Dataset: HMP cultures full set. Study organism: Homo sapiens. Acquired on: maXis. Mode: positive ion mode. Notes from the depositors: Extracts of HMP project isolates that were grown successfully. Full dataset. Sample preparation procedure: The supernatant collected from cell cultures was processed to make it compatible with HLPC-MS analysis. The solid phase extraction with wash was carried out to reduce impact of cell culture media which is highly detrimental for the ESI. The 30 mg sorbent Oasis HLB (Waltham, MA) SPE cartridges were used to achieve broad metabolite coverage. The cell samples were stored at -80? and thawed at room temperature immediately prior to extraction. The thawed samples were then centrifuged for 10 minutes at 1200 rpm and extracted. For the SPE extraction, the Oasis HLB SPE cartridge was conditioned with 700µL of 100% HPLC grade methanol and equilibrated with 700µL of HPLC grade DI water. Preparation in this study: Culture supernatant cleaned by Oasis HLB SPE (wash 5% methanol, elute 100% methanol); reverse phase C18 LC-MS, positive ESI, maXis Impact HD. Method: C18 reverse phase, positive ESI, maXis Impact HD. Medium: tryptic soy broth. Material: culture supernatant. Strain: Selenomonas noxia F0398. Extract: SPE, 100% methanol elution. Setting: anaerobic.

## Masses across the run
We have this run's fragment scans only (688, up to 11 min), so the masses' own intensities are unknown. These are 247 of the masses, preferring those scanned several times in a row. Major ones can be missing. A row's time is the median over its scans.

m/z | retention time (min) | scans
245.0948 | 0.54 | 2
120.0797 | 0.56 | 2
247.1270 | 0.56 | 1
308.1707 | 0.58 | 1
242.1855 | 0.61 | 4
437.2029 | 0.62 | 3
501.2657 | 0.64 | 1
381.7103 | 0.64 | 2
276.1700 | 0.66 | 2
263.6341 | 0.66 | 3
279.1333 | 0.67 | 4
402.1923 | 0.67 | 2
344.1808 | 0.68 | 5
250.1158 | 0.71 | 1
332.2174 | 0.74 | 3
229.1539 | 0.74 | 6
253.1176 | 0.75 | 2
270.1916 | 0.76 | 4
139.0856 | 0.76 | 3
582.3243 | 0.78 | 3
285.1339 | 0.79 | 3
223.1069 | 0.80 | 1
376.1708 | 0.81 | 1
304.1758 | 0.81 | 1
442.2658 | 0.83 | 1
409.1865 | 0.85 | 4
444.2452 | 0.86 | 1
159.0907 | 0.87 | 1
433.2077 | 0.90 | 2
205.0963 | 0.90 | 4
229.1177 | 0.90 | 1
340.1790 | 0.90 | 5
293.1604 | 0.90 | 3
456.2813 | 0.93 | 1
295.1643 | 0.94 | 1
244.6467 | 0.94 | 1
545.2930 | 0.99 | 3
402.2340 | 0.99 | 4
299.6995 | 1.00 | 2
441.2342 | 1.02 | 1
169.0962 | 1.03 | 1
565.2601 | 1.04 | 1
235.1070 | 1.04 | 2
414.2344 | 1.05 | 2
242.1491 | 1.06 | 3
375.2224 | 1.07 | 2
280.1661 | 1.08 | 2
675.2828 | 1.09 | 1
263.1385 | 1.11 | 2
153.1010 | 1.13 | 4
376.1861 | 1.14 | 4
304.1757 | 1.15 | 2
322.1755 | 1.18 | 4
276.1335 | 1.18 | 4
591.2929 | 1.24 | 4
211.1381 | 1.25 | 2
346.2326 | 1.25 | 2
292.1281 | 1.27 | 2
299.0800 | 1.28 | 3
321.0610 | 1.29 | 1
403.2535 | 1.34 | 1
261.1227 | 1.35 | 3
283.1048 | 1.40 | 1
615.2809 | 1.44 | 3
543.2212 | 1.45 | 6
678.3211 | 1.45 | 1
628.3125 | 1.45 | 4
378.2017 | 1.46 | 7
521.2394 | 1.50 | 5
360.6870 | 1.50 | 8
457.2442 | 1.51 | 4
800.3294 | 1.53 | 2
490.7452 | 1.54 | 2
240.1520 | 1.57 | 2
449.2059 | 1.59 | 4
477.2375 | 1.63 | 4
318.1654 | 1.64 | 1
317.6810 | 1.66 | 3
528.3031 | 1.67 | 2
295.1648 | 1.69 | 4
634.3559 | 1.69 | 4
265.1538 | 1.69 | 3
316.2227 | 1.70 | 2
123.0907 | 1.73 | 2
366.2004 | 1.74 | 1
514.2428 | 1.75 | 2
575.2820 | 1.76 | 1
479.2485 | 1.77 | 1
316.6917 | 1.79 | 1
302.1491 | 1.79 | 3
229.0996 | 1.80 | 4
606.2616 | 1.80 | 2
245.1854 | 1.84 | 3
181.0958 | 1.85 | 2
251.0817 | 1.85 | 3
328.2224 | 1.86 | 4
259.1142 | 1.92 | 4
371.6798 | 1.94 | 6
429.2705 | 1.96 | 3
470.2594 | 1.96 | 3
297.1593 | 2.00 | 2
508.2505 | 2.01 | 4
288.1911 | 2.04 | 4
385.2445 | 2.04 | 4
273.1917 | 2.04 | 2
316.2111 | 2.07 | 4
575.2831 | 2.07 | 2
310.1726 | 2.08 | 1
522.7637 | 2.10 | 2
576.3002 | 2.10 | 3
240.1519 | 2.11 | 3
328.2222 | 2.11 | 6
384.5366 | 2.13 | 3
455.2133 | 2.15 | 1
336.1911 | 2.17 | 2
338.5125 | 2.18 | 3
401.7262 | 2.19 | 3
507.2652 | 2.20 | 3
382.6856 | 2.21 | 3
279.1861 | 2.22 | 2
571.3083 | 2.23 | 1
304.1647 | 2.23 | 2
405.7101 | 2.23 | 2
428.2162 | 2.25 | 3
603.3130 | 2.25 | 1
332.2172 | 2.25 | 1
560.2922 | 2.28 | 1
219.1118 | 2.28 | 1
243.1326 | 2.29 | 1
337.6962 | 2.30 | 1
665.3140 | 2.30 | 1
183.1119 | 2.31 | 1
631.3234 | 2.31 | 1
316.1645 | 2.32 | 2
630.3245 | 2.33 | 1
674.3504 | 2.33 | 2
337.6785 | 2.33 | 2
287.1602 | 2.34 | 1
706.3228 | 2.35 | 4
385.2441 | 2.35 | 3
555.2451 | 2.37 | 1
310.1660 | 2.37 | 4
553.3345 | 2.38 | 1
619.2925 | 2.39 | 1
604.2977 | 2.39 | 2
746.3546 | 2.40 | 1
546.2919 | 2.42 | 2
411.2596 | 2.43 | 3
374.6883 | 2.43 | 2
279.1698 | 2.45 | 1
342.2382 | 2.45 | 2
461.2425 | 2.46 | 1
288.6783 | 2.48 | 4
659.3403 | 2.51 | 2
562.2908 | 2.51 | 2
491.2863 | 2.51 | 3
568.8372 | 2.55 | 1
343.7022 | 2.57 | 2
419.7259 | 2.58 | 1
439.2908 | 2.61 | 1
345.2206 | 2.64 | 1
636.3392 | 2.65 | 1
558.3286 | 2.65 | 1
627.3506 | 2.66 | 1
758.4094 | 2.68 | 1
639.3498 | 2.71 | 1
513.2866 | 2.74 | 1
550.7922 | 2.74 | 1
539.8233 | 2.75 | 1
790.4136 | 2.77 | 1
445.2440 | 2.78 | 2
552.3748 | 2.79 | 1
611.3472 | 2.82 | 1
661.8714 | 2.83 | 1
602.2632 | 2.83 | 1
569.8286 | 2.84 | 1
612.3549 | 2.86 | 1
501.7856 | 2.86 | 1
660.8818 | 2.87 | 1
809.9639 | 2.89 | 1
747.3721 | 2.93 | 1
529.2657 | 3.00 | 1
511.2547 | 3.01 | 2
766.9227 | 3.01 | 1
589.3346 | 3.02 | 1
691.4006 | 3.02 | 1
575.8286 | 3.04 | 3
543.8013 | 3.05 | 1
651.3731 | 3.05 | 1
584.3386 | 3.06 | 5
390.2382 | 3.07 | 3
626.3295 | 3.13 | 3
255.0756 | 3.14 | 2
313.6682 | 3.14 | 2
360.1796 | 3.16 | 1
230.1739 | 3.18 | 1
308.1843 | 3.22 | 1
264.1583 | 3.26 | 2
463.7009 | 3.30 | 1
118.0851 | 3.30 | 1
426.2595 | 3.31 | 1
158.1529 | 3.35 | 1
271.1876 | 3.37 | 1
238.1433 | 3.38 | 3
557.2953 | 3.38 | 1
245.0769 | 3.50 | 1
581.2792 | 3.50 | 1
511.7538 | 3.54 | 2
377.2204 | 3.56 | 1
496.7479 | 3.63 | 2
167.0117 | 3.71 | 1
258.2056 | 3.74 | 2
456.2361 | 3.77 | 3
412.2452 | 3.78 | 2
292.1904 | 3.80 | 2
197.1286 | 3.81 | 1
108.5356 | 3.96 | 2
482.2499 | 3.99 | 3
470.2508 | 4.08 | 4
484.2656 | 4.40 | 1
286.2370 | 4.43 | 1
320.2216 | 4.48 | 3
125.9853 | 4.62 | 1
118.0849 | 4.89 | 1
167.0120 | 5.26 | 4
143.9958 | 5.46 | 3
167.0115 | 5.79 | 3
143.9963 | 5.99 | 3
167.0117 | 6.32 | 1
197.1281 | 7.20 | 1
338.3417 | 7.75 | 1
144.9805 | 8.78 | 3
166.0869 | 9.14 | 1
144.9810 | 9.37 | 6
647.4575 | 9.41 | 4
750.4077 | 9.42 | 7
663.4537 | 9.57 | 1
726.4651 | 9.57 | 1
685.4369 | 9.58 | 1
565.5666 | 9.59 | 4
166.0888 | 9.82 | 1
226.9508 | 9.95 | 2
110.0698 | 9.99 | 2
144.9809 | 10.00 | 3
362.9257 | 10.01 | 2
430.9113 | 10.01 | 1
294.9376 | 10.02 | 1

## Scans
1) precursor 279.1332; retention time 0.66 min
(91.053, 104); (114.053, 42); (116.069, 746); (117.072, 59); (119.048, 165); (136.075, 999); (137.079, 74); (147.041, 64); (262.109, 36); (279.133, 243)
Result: [M+H]+ of tyrosyl-proline (C14H18N2O4); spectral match. c1(O)ccc(CC(N)C(=O)N2CCCC2C(=O)O)cc1. Class: Organic acids and derivatives > Carboxylic acids and derivatives.
Annotated peaks: 279.133 = C14H19N2O4+ (precursor) | 136.075 = C8H10NO+ tyrosine immonium | 119.048 = C8H7O+ | 116.069 = C5H10NO2+ (piece *N1CCCC1C(=O)O) | 91.053 = C7H7+ benzyl/tropylium

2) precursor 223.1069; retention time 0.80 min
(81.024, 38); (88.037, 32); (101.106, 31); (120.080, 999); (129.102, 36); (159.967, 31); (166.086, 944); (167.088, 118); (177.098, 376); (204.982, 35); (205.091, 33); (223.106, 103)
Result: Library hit: Glycyl-L-phenylalanine; C11H14N2O3; [M+H]+; NCC(=O)NC(Cc1ccccc1)C(=O)O. Class: Organic acids and derivatives > Carboxylic acids and derivatives.
Annotated peaks: 223.106 = C11H15N2O3+ (precursor) | 166.086 = C9H12NO2+ (piece *NC(Cc1ccccc1)C(=O)O) | 120.080 = C8H10N+ phenylalanine immonium

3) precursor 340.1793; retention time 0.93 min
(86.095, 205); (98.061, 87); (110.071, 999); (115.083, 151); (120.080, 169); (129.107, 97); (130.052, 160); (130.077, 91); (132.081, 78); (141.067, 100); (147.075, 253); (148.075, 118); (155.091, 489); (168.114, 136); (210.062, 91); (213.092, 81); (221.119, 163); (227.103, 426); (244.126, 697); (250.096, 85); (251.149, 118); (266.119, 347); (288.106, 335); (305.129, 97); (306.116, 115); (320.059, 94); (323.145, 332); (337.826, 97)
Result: [M+H]+ of C18H21N5O2; a weak lead is Alogliptin, Cn1c(=O)cc(N2CCCC(N)C2)n(Cc2ccccc2C#N)c1=O or something close to it. This scan alone may not settle the call.
Annotated peaks: 251.149 = C12H19N4O2+ | 250.096 = C15H12N3O+ | 227.103 = C13H13N3O+• | 221.119 = C16H15N+• | 155.091 = C6H11N4O+ | 132.081 = C9H10N+ | 130.052 = C8H6N2+• | 120.080 = C8H10N+ | 110.071 = C5H8N3+ | 98.061 = C5H8NO+ | 86.095 = C5H12N+
Chance of each structure for C18H21N5O2 [M+H]+: Alogliptin, Cn1c(=O)cc(N2CCCC(N)C2)n(Cc2ccccc2C#N)c1=O: 36% | none of these: 64%

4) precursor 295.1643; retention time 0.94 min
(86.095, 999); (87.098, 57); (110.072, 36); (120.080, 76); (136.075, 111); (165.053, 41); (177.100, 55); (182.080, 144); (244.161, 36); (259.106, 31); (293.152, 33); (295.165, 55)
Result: [M+H]+ of C15H22N2O4; a weak lead is H-Leu-Tyr-OH, CC(C)CC(N)C(=O)NC(Cc1ccc(O)cc1)C(=O)O or something close to it. Class: Carboxylic acids and derivatives.
Annotated peaks: 295.165 = C15H23N2O4+ (precursor) | 182.080 = C9H12NO3+ | 177.100 = C10H13N2O+ | 165.053 = C9H9O3+ | 136.075 = C8H10NO+ | 120.080 = C8H10N+ | 86.095 = C5H12N+

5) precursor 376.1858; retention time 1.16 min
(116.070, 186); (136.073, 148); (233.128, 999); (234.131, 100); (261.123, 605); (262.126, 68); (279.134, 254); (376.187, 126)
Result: Likely Pro-Tyr-Pro, O=C(NC(Cc1ccc(O)cc1)C(=O)N1CCCC1C(=O)O)C1CCCN1 or a close isomer (C19H25N3O5, [M+H]+).
Annotated peaks: 376.187 = C19H26N3O5+ (precursor) | 279.134 = C14H19N2O4+ | 261.123 = C14H17N2O3+ | 233.128 = C13H17N2O2+ | 116.070 = C5H10NO2+

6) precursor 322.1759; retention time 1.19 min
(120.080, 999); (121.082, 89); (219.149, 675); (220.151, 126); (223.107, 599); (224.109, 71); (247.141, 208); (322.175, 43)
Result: Likely Val-Phe-Gly, CC(C)C(N)C(=O)NC(Cc1ccccc1)C(=O)NCC(=O)O or a close isomer (C16H23N3O4, [M+H]+). Class: Polypeptides.
Annotated peaks: 322.175 = C16H24N3O4+ (precursor) | 247.141 = C14H19N2O2+ | 223.107 = C11H15N2O3+ | 219.149 = C13H19N2O+ | 120.080 = C8H10N+

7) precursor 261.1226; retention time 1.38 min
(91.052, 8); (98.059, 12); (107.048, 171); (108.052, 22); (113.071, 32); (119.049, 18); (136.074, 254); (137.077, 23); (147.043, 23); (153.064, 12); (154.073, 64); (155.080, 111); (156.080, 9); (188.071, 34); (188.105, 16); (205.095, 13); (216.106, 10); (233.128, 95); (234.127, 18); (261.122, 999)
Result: C14H16N2O3, [M+H]+: cyclo(tyrosyl-prolyl) or an isomer (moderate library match). O=C1C(Cc2ccc(O)cc2)N=C(O)C2CCCN12. Compound class: Carboxylic acids and derivatives.
Annotated peaks: 261.122 = C14H17N2O3+ (precursor) | 233.128 = C13H17N2O2+ | 188.105 = C12H14NO+ | 155.080 = C7H11N2O2+ | 154.073 = C7H10N2O2+• | 153.064 = C7H9N2O2+ | 147.043 = C9H7O2+ | 136.074 = C8H10NO+ | 119.049 = C8H7O+ | 113.071 = C5H9N2O+ | 107.048 = C7H7O+ | 98.059 = C5H8NO+

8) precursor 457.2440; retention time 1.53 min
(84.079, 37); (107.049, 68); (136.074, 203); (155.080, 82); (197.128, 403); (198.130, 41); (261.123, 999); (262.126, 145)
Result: [M+H]+ of C24H32N4O5; a weak lead is Mabetailiamide, CC(C)C1NC(=O)C2CCCN2C(=O)C(Cc2ccc(O)cc2)NC(=O)C2CCCN2C1=O or something close to it. Class: Carboxylic acids and derivatives.
Annotated peaks: 261.123 = C14H17N2O3+ | 197.128 = C10H17N2O2+ | 155.080 = C7H11N2O2+ | 107.049 = C7H7O+

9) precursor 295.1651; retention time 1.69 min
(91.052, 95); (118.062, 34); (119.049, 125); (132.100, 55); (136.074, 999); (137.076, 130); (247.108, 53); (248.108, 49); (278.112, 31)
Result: [M+H]+ of C15H22N2O4: H-Tyr-Leu-OH, CC(C)CC(NC(=O)C(N)Cc1ccc(O)cc1)C(=O)O, or an isomer much like it. Class: Carboxylic acids and derivatives.
Annotated peaks: 247.108 = C13H15N2O3+ | 136.074 = C8H10NO+ | 119.049 = C8H7O+
Chance of each structure for C15H22N2O4 [M+H]+: H-Tyr-Leu-OH, CC(C)CC(NC(=O)C(N)Cc1ccc(O)cc1)C(=O)O: 39% | H-Tyr-Ile-OH, CCC(C)C(NC(=O)C(N)Cc1ccc(O)cc1)C(=O)O: 9% | none of these: 52%

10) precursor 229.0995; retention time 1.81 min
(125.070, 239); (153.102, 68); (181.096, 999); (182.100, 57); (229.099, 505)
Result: [M+H]+ of C10H16N2O2S; a weak lead is cyclo(methionylpropyl), CSCCC1NC(=O)C2CCCN2C1=O or something close to it.
Annotated peaks: 229.099 = C10H17N2O2S+ (precursor) | 181.096 = C9H13N2O2+ | 153.102 = C8H13N2O+ | 125.070 = C6H9N2O+

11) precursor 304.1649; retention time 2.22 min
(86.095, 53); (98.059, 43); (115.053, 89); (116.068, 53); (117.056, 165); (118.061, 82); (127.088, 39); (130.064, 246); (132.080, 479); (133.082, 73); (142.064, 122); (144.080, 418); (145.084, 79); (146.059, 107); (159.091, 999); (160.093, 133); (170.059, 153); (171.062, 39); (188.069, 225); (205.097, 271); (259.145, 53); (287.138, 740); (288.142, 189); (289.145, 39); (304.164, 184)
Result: [M+H]+ of C16H21N3O3; a weak lead is tryptophylvaline, CC(C)C(NC(=O)C(N)Cc1c[nH]c2ccccc12)C(=O)O or something close to it. Class: Carboxylic acids and derivatives.
Annotated peaks: 304.164 = C16H22N3O3+ (precursor) | 287.138 = C16H19N2O3+ | 205.097 = C11H13N2O2+ | 188.069 = C11H10NO2+ | 170.059 = C11H8NO+ | 159.091 = C10H11N2+ | 146.059 = C9H8NO+ | 144.080 = C10H10N+ | 142.064 = C10H8N+ | 132.080 = C9H10N+ | 130.064 = C9H8N+ | 117.056 = C8H7N+• | 115.053 = C9H7+ | 98.059 = C5H8NO+

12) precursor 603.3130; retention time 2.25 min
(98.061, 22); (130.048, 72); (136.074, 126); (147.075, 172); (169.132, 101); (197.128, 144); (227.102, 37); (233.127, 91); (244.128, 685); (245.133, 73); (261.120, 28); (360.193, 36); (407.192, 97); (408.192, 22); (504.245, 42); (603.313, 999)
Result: Likely CC(C)C(N)C(=O)N1CCCC1C(=O)NC(Cc1ccc(O)cc1)C(=O)N1CCCC1C(=O)NC(CCC(N)=O)C(=O)O or a close isomer (C29H42N6O8, [M+H]+). Class: Polypeptides.
Annotated peaks: 603.313 = C29H43N6O8+ (precursor) | 360.193 = C24H26NO2+ | 244.128 = C10H18N3O4+ | 233.127 = C13H17N2O2+ | 197.128 = C10H17N2O2+ | 169.132 = C9H17N2O+ | 147.075 = C5H11N2O3+ | 136.074 = C8H10NO+ | 130.048 = C5H8NO3+

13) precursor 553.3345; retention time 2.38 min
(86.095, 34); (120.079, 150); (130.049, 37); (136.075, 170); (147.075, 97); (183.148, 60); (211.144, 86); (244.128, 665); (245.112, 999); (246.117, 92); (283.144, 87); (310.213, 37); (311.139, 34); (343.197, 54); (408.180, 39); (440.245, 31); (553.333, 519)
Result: [M+H]+ of C26H44N6O7; a weak lead is CC(C)CC(N)C(=O)N1CCCC1C(=O)NC(C(=O)N1CCCC1C(=O)NC(CCC(N)=O)C(=O)O)C(C)C or something close to it.
Annotated peaks: 553.333 = C26H45N6O7+ (precursor) | 244.128 = C10H18N3O4+ | 211.144 = C11H19N2O2+ | 183.148 = C10H19N2O+ | 147.075 = C5H11N2O3+ | 136.075 = C8H10NO+ | 120.079 = C8H10N+

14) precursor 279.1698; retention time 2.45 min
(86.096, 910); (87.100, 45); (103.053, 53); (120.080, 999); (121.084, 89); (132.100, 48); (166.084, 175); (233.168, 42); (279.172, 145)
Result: C15H22N2O3, [M+H]+: H-Leu-Phe-OH or an isomer (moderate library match). CC(C)CC(N)C(=O)NC(Cc1ccccc1)C(=O)O Alternative with the same formula: Phenylalanylisoleucine (CCC(C)C(NC(=O)C(N)Cc1ccccc1)C(=O)O). Compound class: Organic acids and derivatives > Carboxylic acids and derivatives.
Annotated peaks: 166.084 = C9H12NO2+ | 120.080 = C8H10N+ | 103.053 = C8H7+ | 86.096 = C5H12N+

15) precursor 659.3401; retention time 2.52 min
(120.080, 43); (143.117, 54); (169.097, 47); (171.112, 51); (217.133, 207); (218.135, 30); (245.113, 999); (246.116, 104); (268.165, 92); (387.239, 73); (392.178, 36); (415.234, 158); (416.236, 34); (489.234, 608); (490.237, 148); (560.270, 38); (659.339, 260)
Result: Likely CC(NC(=O)C(N)C(C)C)C(=O)N1CCCC1C(=O)NC(Cc1ccccc1)C(=O)N1CCCC1C(=O)NC(CCC(=O)O)C(=O)O or a close isomer (C32H46N6O9, [M+H]+). Class: Carboxylic acids and derivatives.
Annotated peaks: 659.339 = C32H47N6O9+ (precursor) | 268.165 = C13H22N3O3+ | 217.133 = C13H17N2O+ | 171.112 = C8H15N2O2+ | 169.097 = C8H13N2O2+ | 143.117 = C7H15N2O+ | 120.080 = C8H10N+

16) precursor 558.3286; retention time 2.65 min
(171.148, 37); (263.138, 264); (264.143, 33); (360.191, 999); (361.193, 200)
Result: Likely CC(C)C(N)C(=O)NC(C(=O)N1CCCC1C(=O)N1CCCC1C(=O)NC(Cc1ccccc1)C(=O)O)C(C)C or a close isomer (C29H43N5O6, [M+H]+). Class: Polypeptides.
Annotated peaks: 360.191 = C19H26N3O4+ | 263.138 = C14H19N2O3+

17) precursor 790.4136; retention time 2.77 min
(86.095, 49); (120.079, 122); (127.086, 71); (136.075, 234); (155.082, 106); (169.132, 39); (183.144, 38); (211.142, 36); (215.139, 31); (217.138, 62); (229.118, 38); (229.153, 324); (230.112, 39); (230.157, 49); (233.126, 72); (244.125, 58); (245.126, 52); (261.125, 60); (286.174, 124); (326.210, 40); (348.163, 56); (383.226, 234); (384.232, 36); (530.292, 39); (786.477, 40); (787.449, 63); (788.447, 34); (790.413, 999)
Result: Likely CCC(C)C(NC(=O)C1CCCN1C(=O)CNC(=O)C1CCCN1C(=O)C(Cc1ccccc1)NC(=O)C1CCCN1C(=O)C(N)Cc1ccc(O)cc1)C(=O)O or a close isomer (C41H55N7O9, [M+H]+).
Annotated peaks: 790.413 = C41H56N7O9+ (precursor) | 326.210 = C21H28NO2+ | 261.125 = C19H17O+ | 245.126 = C14H17N2O2+ | 244.125 = C5H18N5O6+ | 229.153 = C11H21N2O3+ | 215.139 = C10H19N2O3+ | 211.142 = C11H19N2O2+ | 169.132 = C9H17N2O+ | 155.082 = C7H11N2O2+ | 136.075 = C8H10NO+ | 127.086 = C6H11N2O+ | 120.079 = C8H10N+ | 86.095 = C5H12N+

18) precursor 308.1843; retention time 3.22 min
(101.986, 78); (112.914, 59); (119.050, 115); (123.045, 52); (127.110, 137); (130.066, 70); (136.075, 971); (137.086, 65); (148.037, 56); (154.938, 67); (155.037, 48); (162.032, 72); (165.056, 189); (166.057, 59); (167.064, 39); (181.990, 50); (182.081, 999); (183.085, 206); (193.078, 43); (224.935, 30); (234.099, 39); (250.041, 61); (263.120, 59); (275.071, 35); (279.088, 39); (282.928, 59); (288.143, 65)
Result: [M+H]+ of C17H25NO4; a weak lead is Tyr-C8:0, CCCCCCCC(=O)NC(Cc1ccc(O)cc1)C(=O)O or something close to it. This scan alone may not settle the call.
Annotated peaks: 182.081 = C9H12NO3+ | 165.056 = C12H7N+• | 148.037 = C8H6NO2+ | 136.075 = C8H10NO+ | 127.110 = C8H15O+
Chance of each structure for C17H25NO4 [M+H]+: Tyr-C8:0, CCCCCCCC(=O)NC(Cc1ccc(O)cc1)C(=O)O: 32% | none of these: 68%

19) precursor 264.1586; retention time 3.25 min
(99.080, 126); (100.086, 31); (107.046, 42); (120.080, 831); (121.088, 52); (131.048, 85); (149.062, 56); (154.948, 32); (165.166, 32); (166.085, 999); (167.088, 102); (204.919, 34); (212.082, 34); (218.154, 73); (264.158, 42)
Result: Phe-C6:0, C15H21NO3, [M+H]+, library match (level 2). SMILES CCCCCC(=O)NC(Cc1ccccc1)C(=O)O.
Annotated peaks: 264.158 = C15H22NO3+ (precursor) | 218.154 = C14H20NO+ | 166.085 = C9H12NO2+ (piece *NC(Cc1ccccc1)C(=O)O) | 131.048 = C9H7O+ | 120.080 = C8H10N+ phenylalanine immonium | 99.080 = C6H11O+ (piece *C(=O)CCCCC)

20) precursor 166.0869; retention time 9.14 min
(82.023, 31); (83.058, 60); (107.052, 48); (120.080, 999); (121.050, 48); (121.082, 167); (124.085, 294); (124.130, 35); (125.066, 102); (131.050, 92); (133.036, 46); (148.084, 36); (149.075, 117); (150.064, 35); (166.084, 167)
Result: Likely Phenylalanine, NC(Cc1ccccc1)C(=O)O (C9H11NO2, [M+H]+). Class: Carboxylic acids and derivatives.
Annotated peaks: 166.084 = C9H12NO2+ (precursor) | 120.080 = C8H10N+ phenylalanine immonium
Chance of each structure for C9H11NO2 [M+H]+: Phenylalanine, NC(Cc1ccccc1)C(=O)O: 88% | none of these: 12%

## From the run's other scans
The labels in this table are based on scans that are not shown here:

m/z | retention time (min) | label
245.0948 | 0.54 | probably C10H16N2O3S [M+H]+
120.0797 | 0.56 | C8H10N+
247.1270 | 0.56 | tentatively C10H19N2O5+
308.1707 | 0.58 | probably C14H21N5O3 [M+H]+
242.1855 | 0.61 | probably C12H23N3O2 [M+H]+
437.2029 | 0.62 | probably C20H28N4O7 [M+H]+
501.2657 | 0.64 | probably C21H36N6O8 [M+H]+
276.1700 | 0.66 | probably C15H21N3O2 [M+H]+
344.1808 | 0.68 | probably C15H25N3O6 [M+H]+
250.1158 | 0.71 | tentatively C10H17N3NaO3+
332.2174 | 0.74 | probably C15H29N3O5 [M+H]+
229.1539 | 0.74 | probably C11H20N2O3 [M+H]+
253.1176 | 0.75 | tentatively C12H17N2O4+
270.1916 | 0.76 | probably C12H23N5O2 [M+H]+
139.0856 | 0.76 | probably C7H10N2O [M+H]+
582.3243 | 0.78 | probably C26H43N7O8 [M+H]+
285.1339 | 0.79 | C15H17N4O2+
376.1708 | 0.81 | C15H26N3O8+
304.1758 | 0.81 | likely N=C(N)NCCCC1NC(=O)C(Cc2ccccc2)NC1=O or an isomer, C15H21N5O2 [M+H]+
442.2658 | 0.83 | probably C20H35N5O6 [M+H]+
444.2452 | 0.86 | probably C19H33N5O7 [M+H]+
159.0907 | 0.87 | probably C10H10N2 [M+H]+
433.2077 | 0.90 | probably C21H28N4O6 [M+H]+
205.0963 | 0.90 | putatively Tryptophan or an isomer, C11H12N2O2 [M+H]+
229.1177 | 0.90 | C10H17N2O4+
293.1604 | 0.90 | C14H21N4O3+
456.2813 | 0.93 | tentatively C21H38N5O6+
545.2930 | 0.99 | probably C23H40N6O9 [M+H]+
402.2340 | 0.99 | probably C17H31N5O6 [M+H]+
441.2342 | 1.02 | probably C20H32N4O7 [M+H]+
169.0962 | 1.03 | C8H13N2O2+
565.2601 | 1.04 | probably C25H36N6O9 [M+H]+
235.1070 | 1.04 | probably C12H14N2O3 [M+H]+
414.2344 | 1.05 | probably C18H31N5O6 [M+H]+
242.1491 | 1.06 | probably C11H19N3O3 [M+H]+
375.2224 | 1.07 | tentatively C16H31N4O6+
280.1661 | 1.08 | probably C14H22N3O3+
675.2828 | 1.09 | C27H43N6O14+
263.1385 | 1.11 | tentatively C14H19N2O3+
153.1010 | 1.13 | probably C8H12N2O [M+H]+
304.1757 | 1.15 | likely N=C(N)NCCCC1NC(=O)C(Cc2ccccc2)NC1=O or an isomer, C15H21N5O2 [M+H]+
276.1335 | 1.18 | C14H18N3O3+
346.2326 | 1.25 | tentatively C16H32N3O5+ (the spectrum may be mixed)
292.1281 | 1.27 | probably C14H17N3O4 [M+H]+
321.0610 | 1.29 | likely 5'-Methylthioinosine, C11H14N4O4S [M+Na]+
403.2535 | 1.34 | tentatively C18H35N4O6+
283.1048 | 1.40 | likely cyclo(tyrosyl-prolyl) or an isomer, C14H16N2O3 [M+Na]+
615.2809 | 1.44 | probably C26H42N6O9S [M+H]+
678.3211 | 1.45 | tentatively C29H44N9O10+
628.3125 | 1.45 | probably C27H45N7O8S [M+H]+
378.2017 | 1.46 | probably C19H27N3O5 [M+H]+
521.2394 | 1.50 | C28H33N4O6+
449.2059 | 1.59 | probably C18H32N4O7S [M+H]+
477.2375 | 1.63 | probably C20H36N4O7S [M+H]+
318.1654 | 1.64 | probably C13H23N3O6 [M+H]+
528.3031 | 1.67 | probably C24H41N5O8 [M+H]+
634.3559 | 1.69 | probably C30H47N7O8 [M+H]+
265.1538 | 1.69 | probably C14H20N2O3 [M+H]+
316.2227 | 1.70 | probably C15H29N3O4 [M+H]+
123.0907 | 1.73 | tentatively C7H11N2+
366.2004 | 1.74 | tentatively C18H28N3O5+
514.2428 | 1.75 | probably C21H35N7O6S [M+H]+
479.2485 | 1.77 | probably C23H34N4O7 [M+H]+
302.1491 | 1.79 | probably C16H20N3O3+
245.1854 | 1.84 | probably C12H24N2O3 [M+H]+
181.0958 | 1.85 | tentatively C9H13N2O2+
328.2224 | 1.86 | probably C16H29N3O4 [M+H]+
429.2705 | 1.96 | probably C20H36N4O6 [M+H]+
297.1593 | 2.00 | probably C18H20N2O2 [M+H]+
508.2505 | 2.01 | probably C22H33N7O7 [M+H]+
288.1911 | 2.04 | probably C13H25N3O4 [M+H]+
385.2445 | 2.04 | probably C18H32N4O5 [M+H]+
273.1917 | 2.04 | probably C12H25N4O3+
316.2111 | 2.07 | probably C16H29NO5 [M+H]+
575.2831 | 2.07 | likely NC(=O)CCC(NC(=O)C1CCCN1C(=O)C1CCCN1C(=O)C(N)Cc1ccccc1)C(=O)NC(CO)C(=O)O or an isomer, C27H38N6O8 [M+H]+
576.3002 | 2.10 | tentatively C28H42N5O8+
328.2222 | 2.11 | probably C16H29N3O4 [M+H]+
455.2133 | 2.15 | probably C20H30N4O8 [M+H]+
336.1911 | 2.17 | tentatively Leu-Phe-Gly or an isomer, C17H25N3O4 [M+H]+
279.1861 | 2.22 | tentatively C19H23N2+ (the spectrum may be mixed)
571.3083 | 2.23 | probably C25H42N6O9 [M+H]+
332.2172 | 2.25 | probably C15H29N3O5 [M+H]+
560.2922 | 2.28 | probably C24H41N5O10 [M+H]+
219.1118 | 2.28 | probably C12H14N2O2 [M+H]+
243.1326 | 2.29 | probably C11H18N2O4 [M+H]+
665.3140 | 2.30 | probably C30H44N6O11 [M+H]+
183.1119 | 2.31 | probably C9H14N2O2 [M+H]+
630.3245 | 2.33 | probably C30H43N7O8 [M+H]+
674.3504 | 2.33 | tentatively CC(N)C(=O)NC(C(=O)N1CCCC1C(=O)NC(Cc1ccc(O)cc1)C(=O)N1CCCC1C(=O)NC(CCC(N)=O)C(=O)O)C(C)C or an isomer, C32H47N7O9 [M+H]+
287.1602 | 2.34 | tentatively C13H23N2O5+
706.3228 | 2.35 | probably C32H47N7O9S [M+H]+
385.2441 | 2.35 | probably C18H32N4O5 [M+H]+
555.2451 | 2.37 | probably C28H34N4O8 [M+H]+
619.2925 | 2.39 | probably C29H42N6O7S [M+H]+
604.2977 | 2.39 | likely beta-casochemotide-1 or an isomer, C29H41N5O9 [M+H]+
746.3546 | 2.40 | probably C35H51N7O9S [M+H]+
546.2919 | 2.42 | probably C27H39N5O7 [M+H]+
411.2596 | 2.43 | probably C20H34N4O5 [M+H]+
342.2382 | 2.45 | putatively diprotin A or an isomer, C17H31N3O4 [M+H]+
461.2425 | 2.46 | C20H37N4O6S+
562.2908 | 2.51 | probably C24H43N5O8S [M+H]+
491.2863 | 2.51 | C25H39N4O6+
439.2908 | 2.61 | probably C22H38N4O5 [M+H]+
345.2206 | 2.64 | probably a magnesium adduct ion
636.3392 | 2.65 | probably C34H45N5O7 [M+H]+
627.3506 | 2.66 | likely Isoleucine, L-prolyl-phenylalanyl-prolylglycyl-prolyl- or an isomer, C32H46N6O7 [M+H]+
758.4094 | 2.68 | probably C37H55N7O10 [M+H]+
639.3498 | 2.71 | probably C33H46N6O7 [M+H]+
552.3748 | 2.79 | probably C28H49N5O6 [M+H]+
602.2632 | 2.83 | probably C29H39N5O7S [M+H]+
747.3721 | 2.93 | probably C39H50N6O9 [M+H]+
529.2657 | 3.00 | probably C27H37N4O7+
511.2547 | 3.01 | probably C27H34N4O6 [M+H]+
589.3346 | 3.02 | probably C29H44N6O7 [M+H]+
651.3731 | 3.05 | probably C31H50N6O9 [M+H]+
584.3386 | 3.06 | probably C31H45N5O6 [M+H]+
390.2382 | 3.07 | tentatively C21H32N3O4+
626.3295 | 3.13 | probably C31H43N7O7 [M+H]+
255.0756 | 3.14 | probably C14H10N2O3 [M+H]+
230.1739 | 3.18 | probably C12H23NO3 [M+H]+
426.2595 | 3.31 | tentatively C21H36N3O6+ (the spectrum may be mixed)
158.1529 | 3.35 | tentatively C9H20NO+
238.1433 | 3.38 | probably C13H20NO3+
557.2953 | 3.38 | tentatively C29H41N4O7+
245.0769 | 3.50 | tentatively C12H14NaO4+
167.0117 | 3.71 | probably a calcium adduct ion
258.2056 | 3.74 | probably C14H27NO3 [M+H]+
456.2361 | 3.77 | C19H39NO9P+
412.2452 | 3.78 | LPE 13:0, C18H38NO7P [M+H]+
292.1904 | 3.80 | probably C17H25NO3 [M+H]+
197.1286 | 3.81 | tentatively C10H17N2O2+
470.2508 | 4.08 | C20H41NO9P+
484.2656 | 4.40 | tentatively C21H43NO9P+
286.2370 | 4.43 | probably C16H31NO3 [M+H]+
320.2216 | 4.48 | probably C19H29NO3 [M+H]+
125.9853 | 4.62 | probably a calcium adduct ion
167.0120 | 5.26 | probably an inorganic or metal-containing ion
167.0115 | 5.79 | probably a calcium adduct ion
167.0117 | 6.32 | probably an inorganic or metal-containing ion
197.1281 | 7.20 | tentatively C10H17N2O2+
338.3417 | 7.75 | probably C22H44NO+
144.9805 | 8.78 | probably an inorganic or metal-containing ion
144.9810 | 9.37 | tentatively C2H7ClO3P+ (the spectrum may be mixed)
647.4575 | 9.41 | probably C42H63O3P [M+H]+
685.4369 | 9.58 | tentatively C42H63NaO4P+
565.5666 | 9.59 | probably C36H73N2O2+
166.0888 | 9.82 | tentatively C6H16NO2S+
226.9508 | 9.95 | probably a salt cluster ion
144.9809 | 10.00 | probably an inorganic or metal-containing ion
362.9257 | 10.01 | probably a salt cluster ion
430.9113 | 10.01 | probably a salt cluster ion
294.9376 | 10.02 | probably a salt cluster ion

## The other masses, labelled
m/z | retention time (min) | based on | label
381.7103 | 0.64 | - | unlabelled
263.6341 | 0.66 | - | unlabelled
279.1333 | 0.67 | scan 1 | putatively tyrosyl-proline, C14H18N2O4 [M+H]+
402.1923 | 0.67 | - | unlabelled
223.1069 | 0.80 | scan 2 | putatively Glycyl-L-phenylalanine, C11H14N2O3 [M+H]+
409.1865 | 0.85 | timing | probably [2M+H]+ of the molecule that gives 205.0963 (putatively Tryptophan or an isomer)
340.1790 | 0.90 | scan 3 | tentatively Alogliptin or an isomer, C18H21N5O2 [M+H]+
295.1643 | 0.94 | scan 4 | tentatively H-Leu-Tyr-OH or an isomer, C15H22N2O4 [M+H]+
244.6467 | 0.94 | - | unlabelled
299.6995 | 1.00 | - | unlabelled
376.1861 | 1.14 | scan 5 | likely Pro-Tyr-Pro or an isomer, C19H25N3O5 [M+H]+
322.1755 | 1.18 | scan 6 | likely Val-Phe-Gly or an isomer, C16H23N3O4 [M+H]+
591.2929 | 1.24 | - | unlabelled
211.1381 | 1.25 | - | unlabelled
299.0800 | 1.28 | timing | probably [M+H]+ of the molecule that gives 321.0610 (likely 5'-Methylthioinosine)
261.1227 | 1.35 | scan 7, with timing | probably [M+H]+ of the molecule that gives 283.1048 (likely cyclo(tyrosyl-prolyl) or an isomer)
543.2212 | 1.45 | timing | probably [2M+Na]+ of the molecule that gives 283.1048 (likely cyclo(tyrosyl-prolyl) or an isomer)
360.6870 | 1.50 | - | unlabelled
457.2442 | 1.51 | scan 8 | tentatively Mabetailiamide or an isomer, C24H32N4O5 [M+H]+
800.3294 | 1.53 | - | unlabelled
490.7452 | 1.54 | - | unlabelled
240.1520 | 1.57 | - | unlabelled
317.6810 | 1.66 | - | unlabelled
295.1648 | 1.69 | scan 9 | H-Tyr-Leu-OH or an isomer, C15H22N2O4 [M+H]+
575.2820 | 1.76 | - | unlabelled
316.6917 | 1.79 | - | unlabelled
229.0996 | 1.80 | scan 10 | tentatively cyclo(methionylpropyl) or an isomer, C10H16N2O2S [M+H]+
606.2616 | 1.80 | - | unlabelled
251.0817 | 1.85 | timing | probably [M+Na]+ of the molecule that gives 229.0996 (tentatively cyclo(methionylpropyl) or an isomer)
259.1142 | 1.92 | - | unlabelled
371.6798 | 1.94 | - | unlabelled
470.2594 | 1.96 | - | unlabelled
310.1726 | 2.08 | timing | probably [M+Na]+ of the molecule that gives 288.1911 (C13H25N3O4)
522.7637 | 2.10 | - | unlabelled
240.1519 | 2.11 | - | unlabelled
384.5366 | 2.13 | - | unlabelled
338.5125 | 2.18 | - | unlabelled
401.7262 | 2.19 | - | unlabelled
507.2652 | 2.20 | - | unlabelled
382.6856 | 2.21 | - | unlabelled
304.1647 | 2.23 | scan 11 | tentatively tryptophylvaline or an isomer, C16H21N3O3 [M+H]+
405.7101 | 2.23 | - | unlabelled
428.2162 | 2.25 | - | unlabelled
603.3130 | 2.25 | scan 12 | likely CC(C)C(N)C(=O)N1CCCC1C(=O)NC(Cc1ccc(O)cc1)C(=O)N1CCCC1C(=O)NC(CCC(N)=O)C(=O)O or an isomer, C29H42N6O8 [M+H]+
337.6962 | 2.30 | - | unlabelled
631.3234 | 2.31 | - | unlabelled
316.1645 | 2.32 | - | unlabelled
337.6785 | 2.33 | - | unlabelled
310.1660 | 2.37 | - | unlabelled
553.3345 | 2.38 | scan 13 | tentatively CC(C)CC(N)C(=O)N1CCCC1C(=O)NC(C(=O)N1CCCC1C(=O)NC(CCC(N)=O)C(=O)O)C(C)C or an isomer, C26H44N6O7 [M+H]+
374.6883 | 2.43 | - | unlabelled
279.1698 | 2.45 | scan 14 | tentatively H-Leu-Phe-OH or an isomer, C15H22N2O3 [M+H]+
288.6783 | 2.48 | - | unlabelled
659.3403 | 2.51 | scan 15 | likely CC(NC(=O)C(N)C(C)C)C(=O)N1CCCC1C(=O)NC(Cc1ccccc1)C(=O)N1CCCC1C(=O)NC(CCC(=O)O)C(=O)O or an isomer, C32H46N6O9 [M+H]+
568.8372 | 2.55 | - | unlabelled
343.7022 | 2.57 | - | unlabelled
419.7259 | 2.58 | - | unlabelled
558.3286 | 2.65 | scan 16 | likely CC(C)C(N)C(=O)NC(C(=O)N1CCCC1C(=O)N1CCCC1C(=O)NC(Cc1ccccc1)C(=O)O)C(C)C or an isomer, C29H43N5O6 [M+H]+
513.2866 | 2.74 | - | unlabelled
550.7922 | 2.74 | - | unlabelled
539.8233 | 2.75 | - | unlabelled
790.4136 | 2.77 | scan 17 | likely CCC(C)C(NC(=O)C1CCCN1C(=O)CNC(=O)C1CCCN1C(=O)C(Cc1ccccc1)NC(=O)C1CCCN1C(=O)C(N)Cc1ccc(O)cc1)C(=O)O or an isomer, C41H55N7O9 [M+H]+
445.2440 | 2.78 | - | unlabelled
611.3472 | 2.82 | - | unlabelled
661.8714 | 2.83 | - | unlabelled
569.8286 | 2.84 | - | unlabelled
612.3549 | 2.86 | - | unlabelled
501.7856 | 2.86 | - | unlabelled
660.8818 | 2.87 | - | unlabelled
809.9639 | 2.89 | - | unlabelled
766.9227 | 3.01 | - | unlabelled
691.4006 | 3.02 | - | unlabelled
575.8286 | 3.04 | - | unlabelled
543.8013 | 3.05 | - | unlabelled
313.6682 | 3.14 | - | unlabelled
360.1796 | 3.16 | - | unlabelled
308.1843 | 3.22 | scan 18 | tentatively Tyr-C8:0 or an isomer, C17H25NO4 [M+H]+
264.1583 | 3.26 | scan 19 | putatively Phe-C6:0, C15H21NO3 [M+H]+
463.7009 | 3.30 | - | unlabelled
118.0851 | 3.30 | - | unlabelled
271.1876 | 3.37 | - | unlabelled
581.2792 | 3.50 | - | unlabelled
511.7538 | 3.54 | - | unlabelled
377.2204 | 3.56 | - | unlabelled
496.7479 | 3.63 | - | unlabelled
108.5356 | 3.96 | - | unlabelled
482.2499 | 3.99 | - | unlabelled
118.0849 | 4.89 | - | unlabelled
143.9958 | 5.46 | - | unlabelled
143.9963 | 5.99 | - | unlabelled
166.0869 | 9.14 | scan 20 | likely Phenylalanine, C9H11NO2 [M+H]+
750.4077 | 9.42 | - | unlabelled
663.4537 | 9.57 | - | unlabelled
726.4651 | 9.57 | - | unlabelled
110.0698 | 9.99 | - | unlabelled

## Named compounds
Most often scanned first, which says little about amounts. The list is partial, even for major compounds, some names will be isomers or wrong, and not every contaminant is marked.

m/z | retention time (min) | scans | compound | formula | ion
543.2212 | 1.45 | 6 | likely cyclo(tyrosyl-prolyl) or an isomer | C14H16N2O3 | probably [2M+Na]+
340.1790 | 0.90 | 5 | tentatively Alogliptin or an isomer | C18H21N5O2 | [M+H]+
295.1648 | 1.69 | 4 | H-Tyr-Leu-OH or an isomer | C15H22N2O4 | [M+H]+
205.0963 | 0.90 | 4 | putatively Tryptophan or an isomer | C11H12N2O2 | [M+H]+
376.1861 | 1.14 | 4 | likely Pro-Tyr-Pro or an isomer | C19H25N3O5 | [M+H]+
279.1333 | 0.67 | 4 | putatively tyrosyl-proline | C14H18N2O4 | [M+H]+
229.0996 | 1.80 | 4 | tentatively cyclo(methionylpropyl) or an isomer | C10H16N2O2S | [M+H]+
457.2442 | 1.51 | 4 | tentatively Mabetailiamide or an isomer | C24H32N4O5 | [M+H]+
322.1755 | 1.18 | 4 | likely Val-Phe-Gly or an isomer | C16H23N3O4 | [M+H]+
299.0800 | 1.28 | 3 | likely 5'-Methylthioinosine | C11H14N4O4S | probably [M+H]+
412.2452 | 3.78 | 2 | LPE 13:0 | C18H38NO7P | [M+H]+
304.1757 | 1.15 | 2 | likely N=C(N)NCCCC1NC(=O)C(Cc2ccccc2)NC1=O or an isomer | C15H21N5O2 | [M+H]+
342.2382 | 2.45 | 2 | putatively diprotin A or an isomer | C17H31N3O4 | [M+H]+
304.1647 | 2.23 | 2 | tentatively tryptophylvaline or an isomer | C16H21N3O3 | [M+H]+
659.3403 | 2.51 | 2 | likely CC(NC(=O)C(N)C(C)C)C(=O)N1CCCC1C(=O)NC(Cc1ccccc1)C(=O)N1CCCC1C(=O)NC(CCC(=O)O)C(=O)O or an isomer | C32H46N6O9 | [M+H]+
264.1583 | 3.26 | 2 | putatively Phe-C6:0 | C15H21NO3 | [M+H]+
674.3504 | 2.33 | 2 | tentatively CC(N)C(=O)NC(C(=O)N1CCCC1C(=O)NC(Cc1ccc(O)cc1)C(=O)N1CCCC1C(=O)NC(CCC(N)=O)C(=O)O)C(C)C or an isomer | C32H47N7O9 | [M+H]+
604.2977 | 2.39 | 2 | likely beta-casochemotide-1 or an isomer | C29H41N5O9 | [M+H]+
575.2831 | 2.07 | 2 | likely NC(=O)CCC(NC(=O)C1CCCN1C(=O)C1CCCN1C(=O)C(N)Cc1ccccc1)C(=O)NC(CO)C(=O)O or an isomer | C27H38N6O8 | [M+H]+
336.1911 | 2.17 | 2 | tentatively Leu-Phe-Gly or an isomer | C17H25N3O4 | [M+H]+
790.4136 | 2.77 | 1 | likely CCC(C)C(NC(=O)C1CCCN1C(=O)CNC(=O)C1CCCN1C(=O)C(Cc1ccccc1)NC(=O)C1CCCN1C(=O)C(N)Cc1ccc(O)cc1)C(=O)O or an isomer | C41H55N7O9 | [M+H]+
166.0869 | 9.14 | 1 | likely Phenylalanine | C9H11NO2 | [M+H]+
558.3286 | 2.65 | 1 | likely CC(C)C(N)C(=O)NC(C(=O)N1CCCC1C(=O)N1CCCC1C(=O)NC(Cc1ccccc1)C(=O)O)C(C)C or an isomer | C29H43N5O6 | [M+H]+
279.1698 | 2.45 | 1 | tentatively H-Leu-Phe-OH or an isomer | C15H22N2O3 | [M+H]+
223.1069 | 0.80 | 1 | putatively Glycyl-L-phenylalanine | C11H14N2O3 | [M+H]+
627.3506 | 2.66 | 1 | likely Isoleucine, L-prolyl-phenylalanyl-prolylglycyl-prolyl- or an isomer | C32H46N6O7 | [M+H]+
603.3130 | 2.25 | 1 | likely CC(C)C(N)C(=O)N1CCCC1C(=O)NC(Cc1ccc(O)cc1)C(=O)N1CCCC1C(=O)NC(CCC(N)=O)C(=O)O or an isomer | C29H42N6O8 | [M+H]+
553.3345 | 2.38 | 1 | tentatively CC(C)CC(N)C(=O)N1CCCC1C(=O)NC(C(=O)N1CCCC1C(=O)NC(CCC(N)=O)C(=O)O)C(C)C or an isomer | C26H44N6O7 | [M+H]+
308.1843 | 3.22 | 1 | tentatively Tyr-C8:0 or an isomer | C17H25NO4 | [M+H]+
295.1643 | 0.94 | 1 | tentatively H-Leu-Tyr-OH or an isomer | C15H22N2O4 | [M+H]+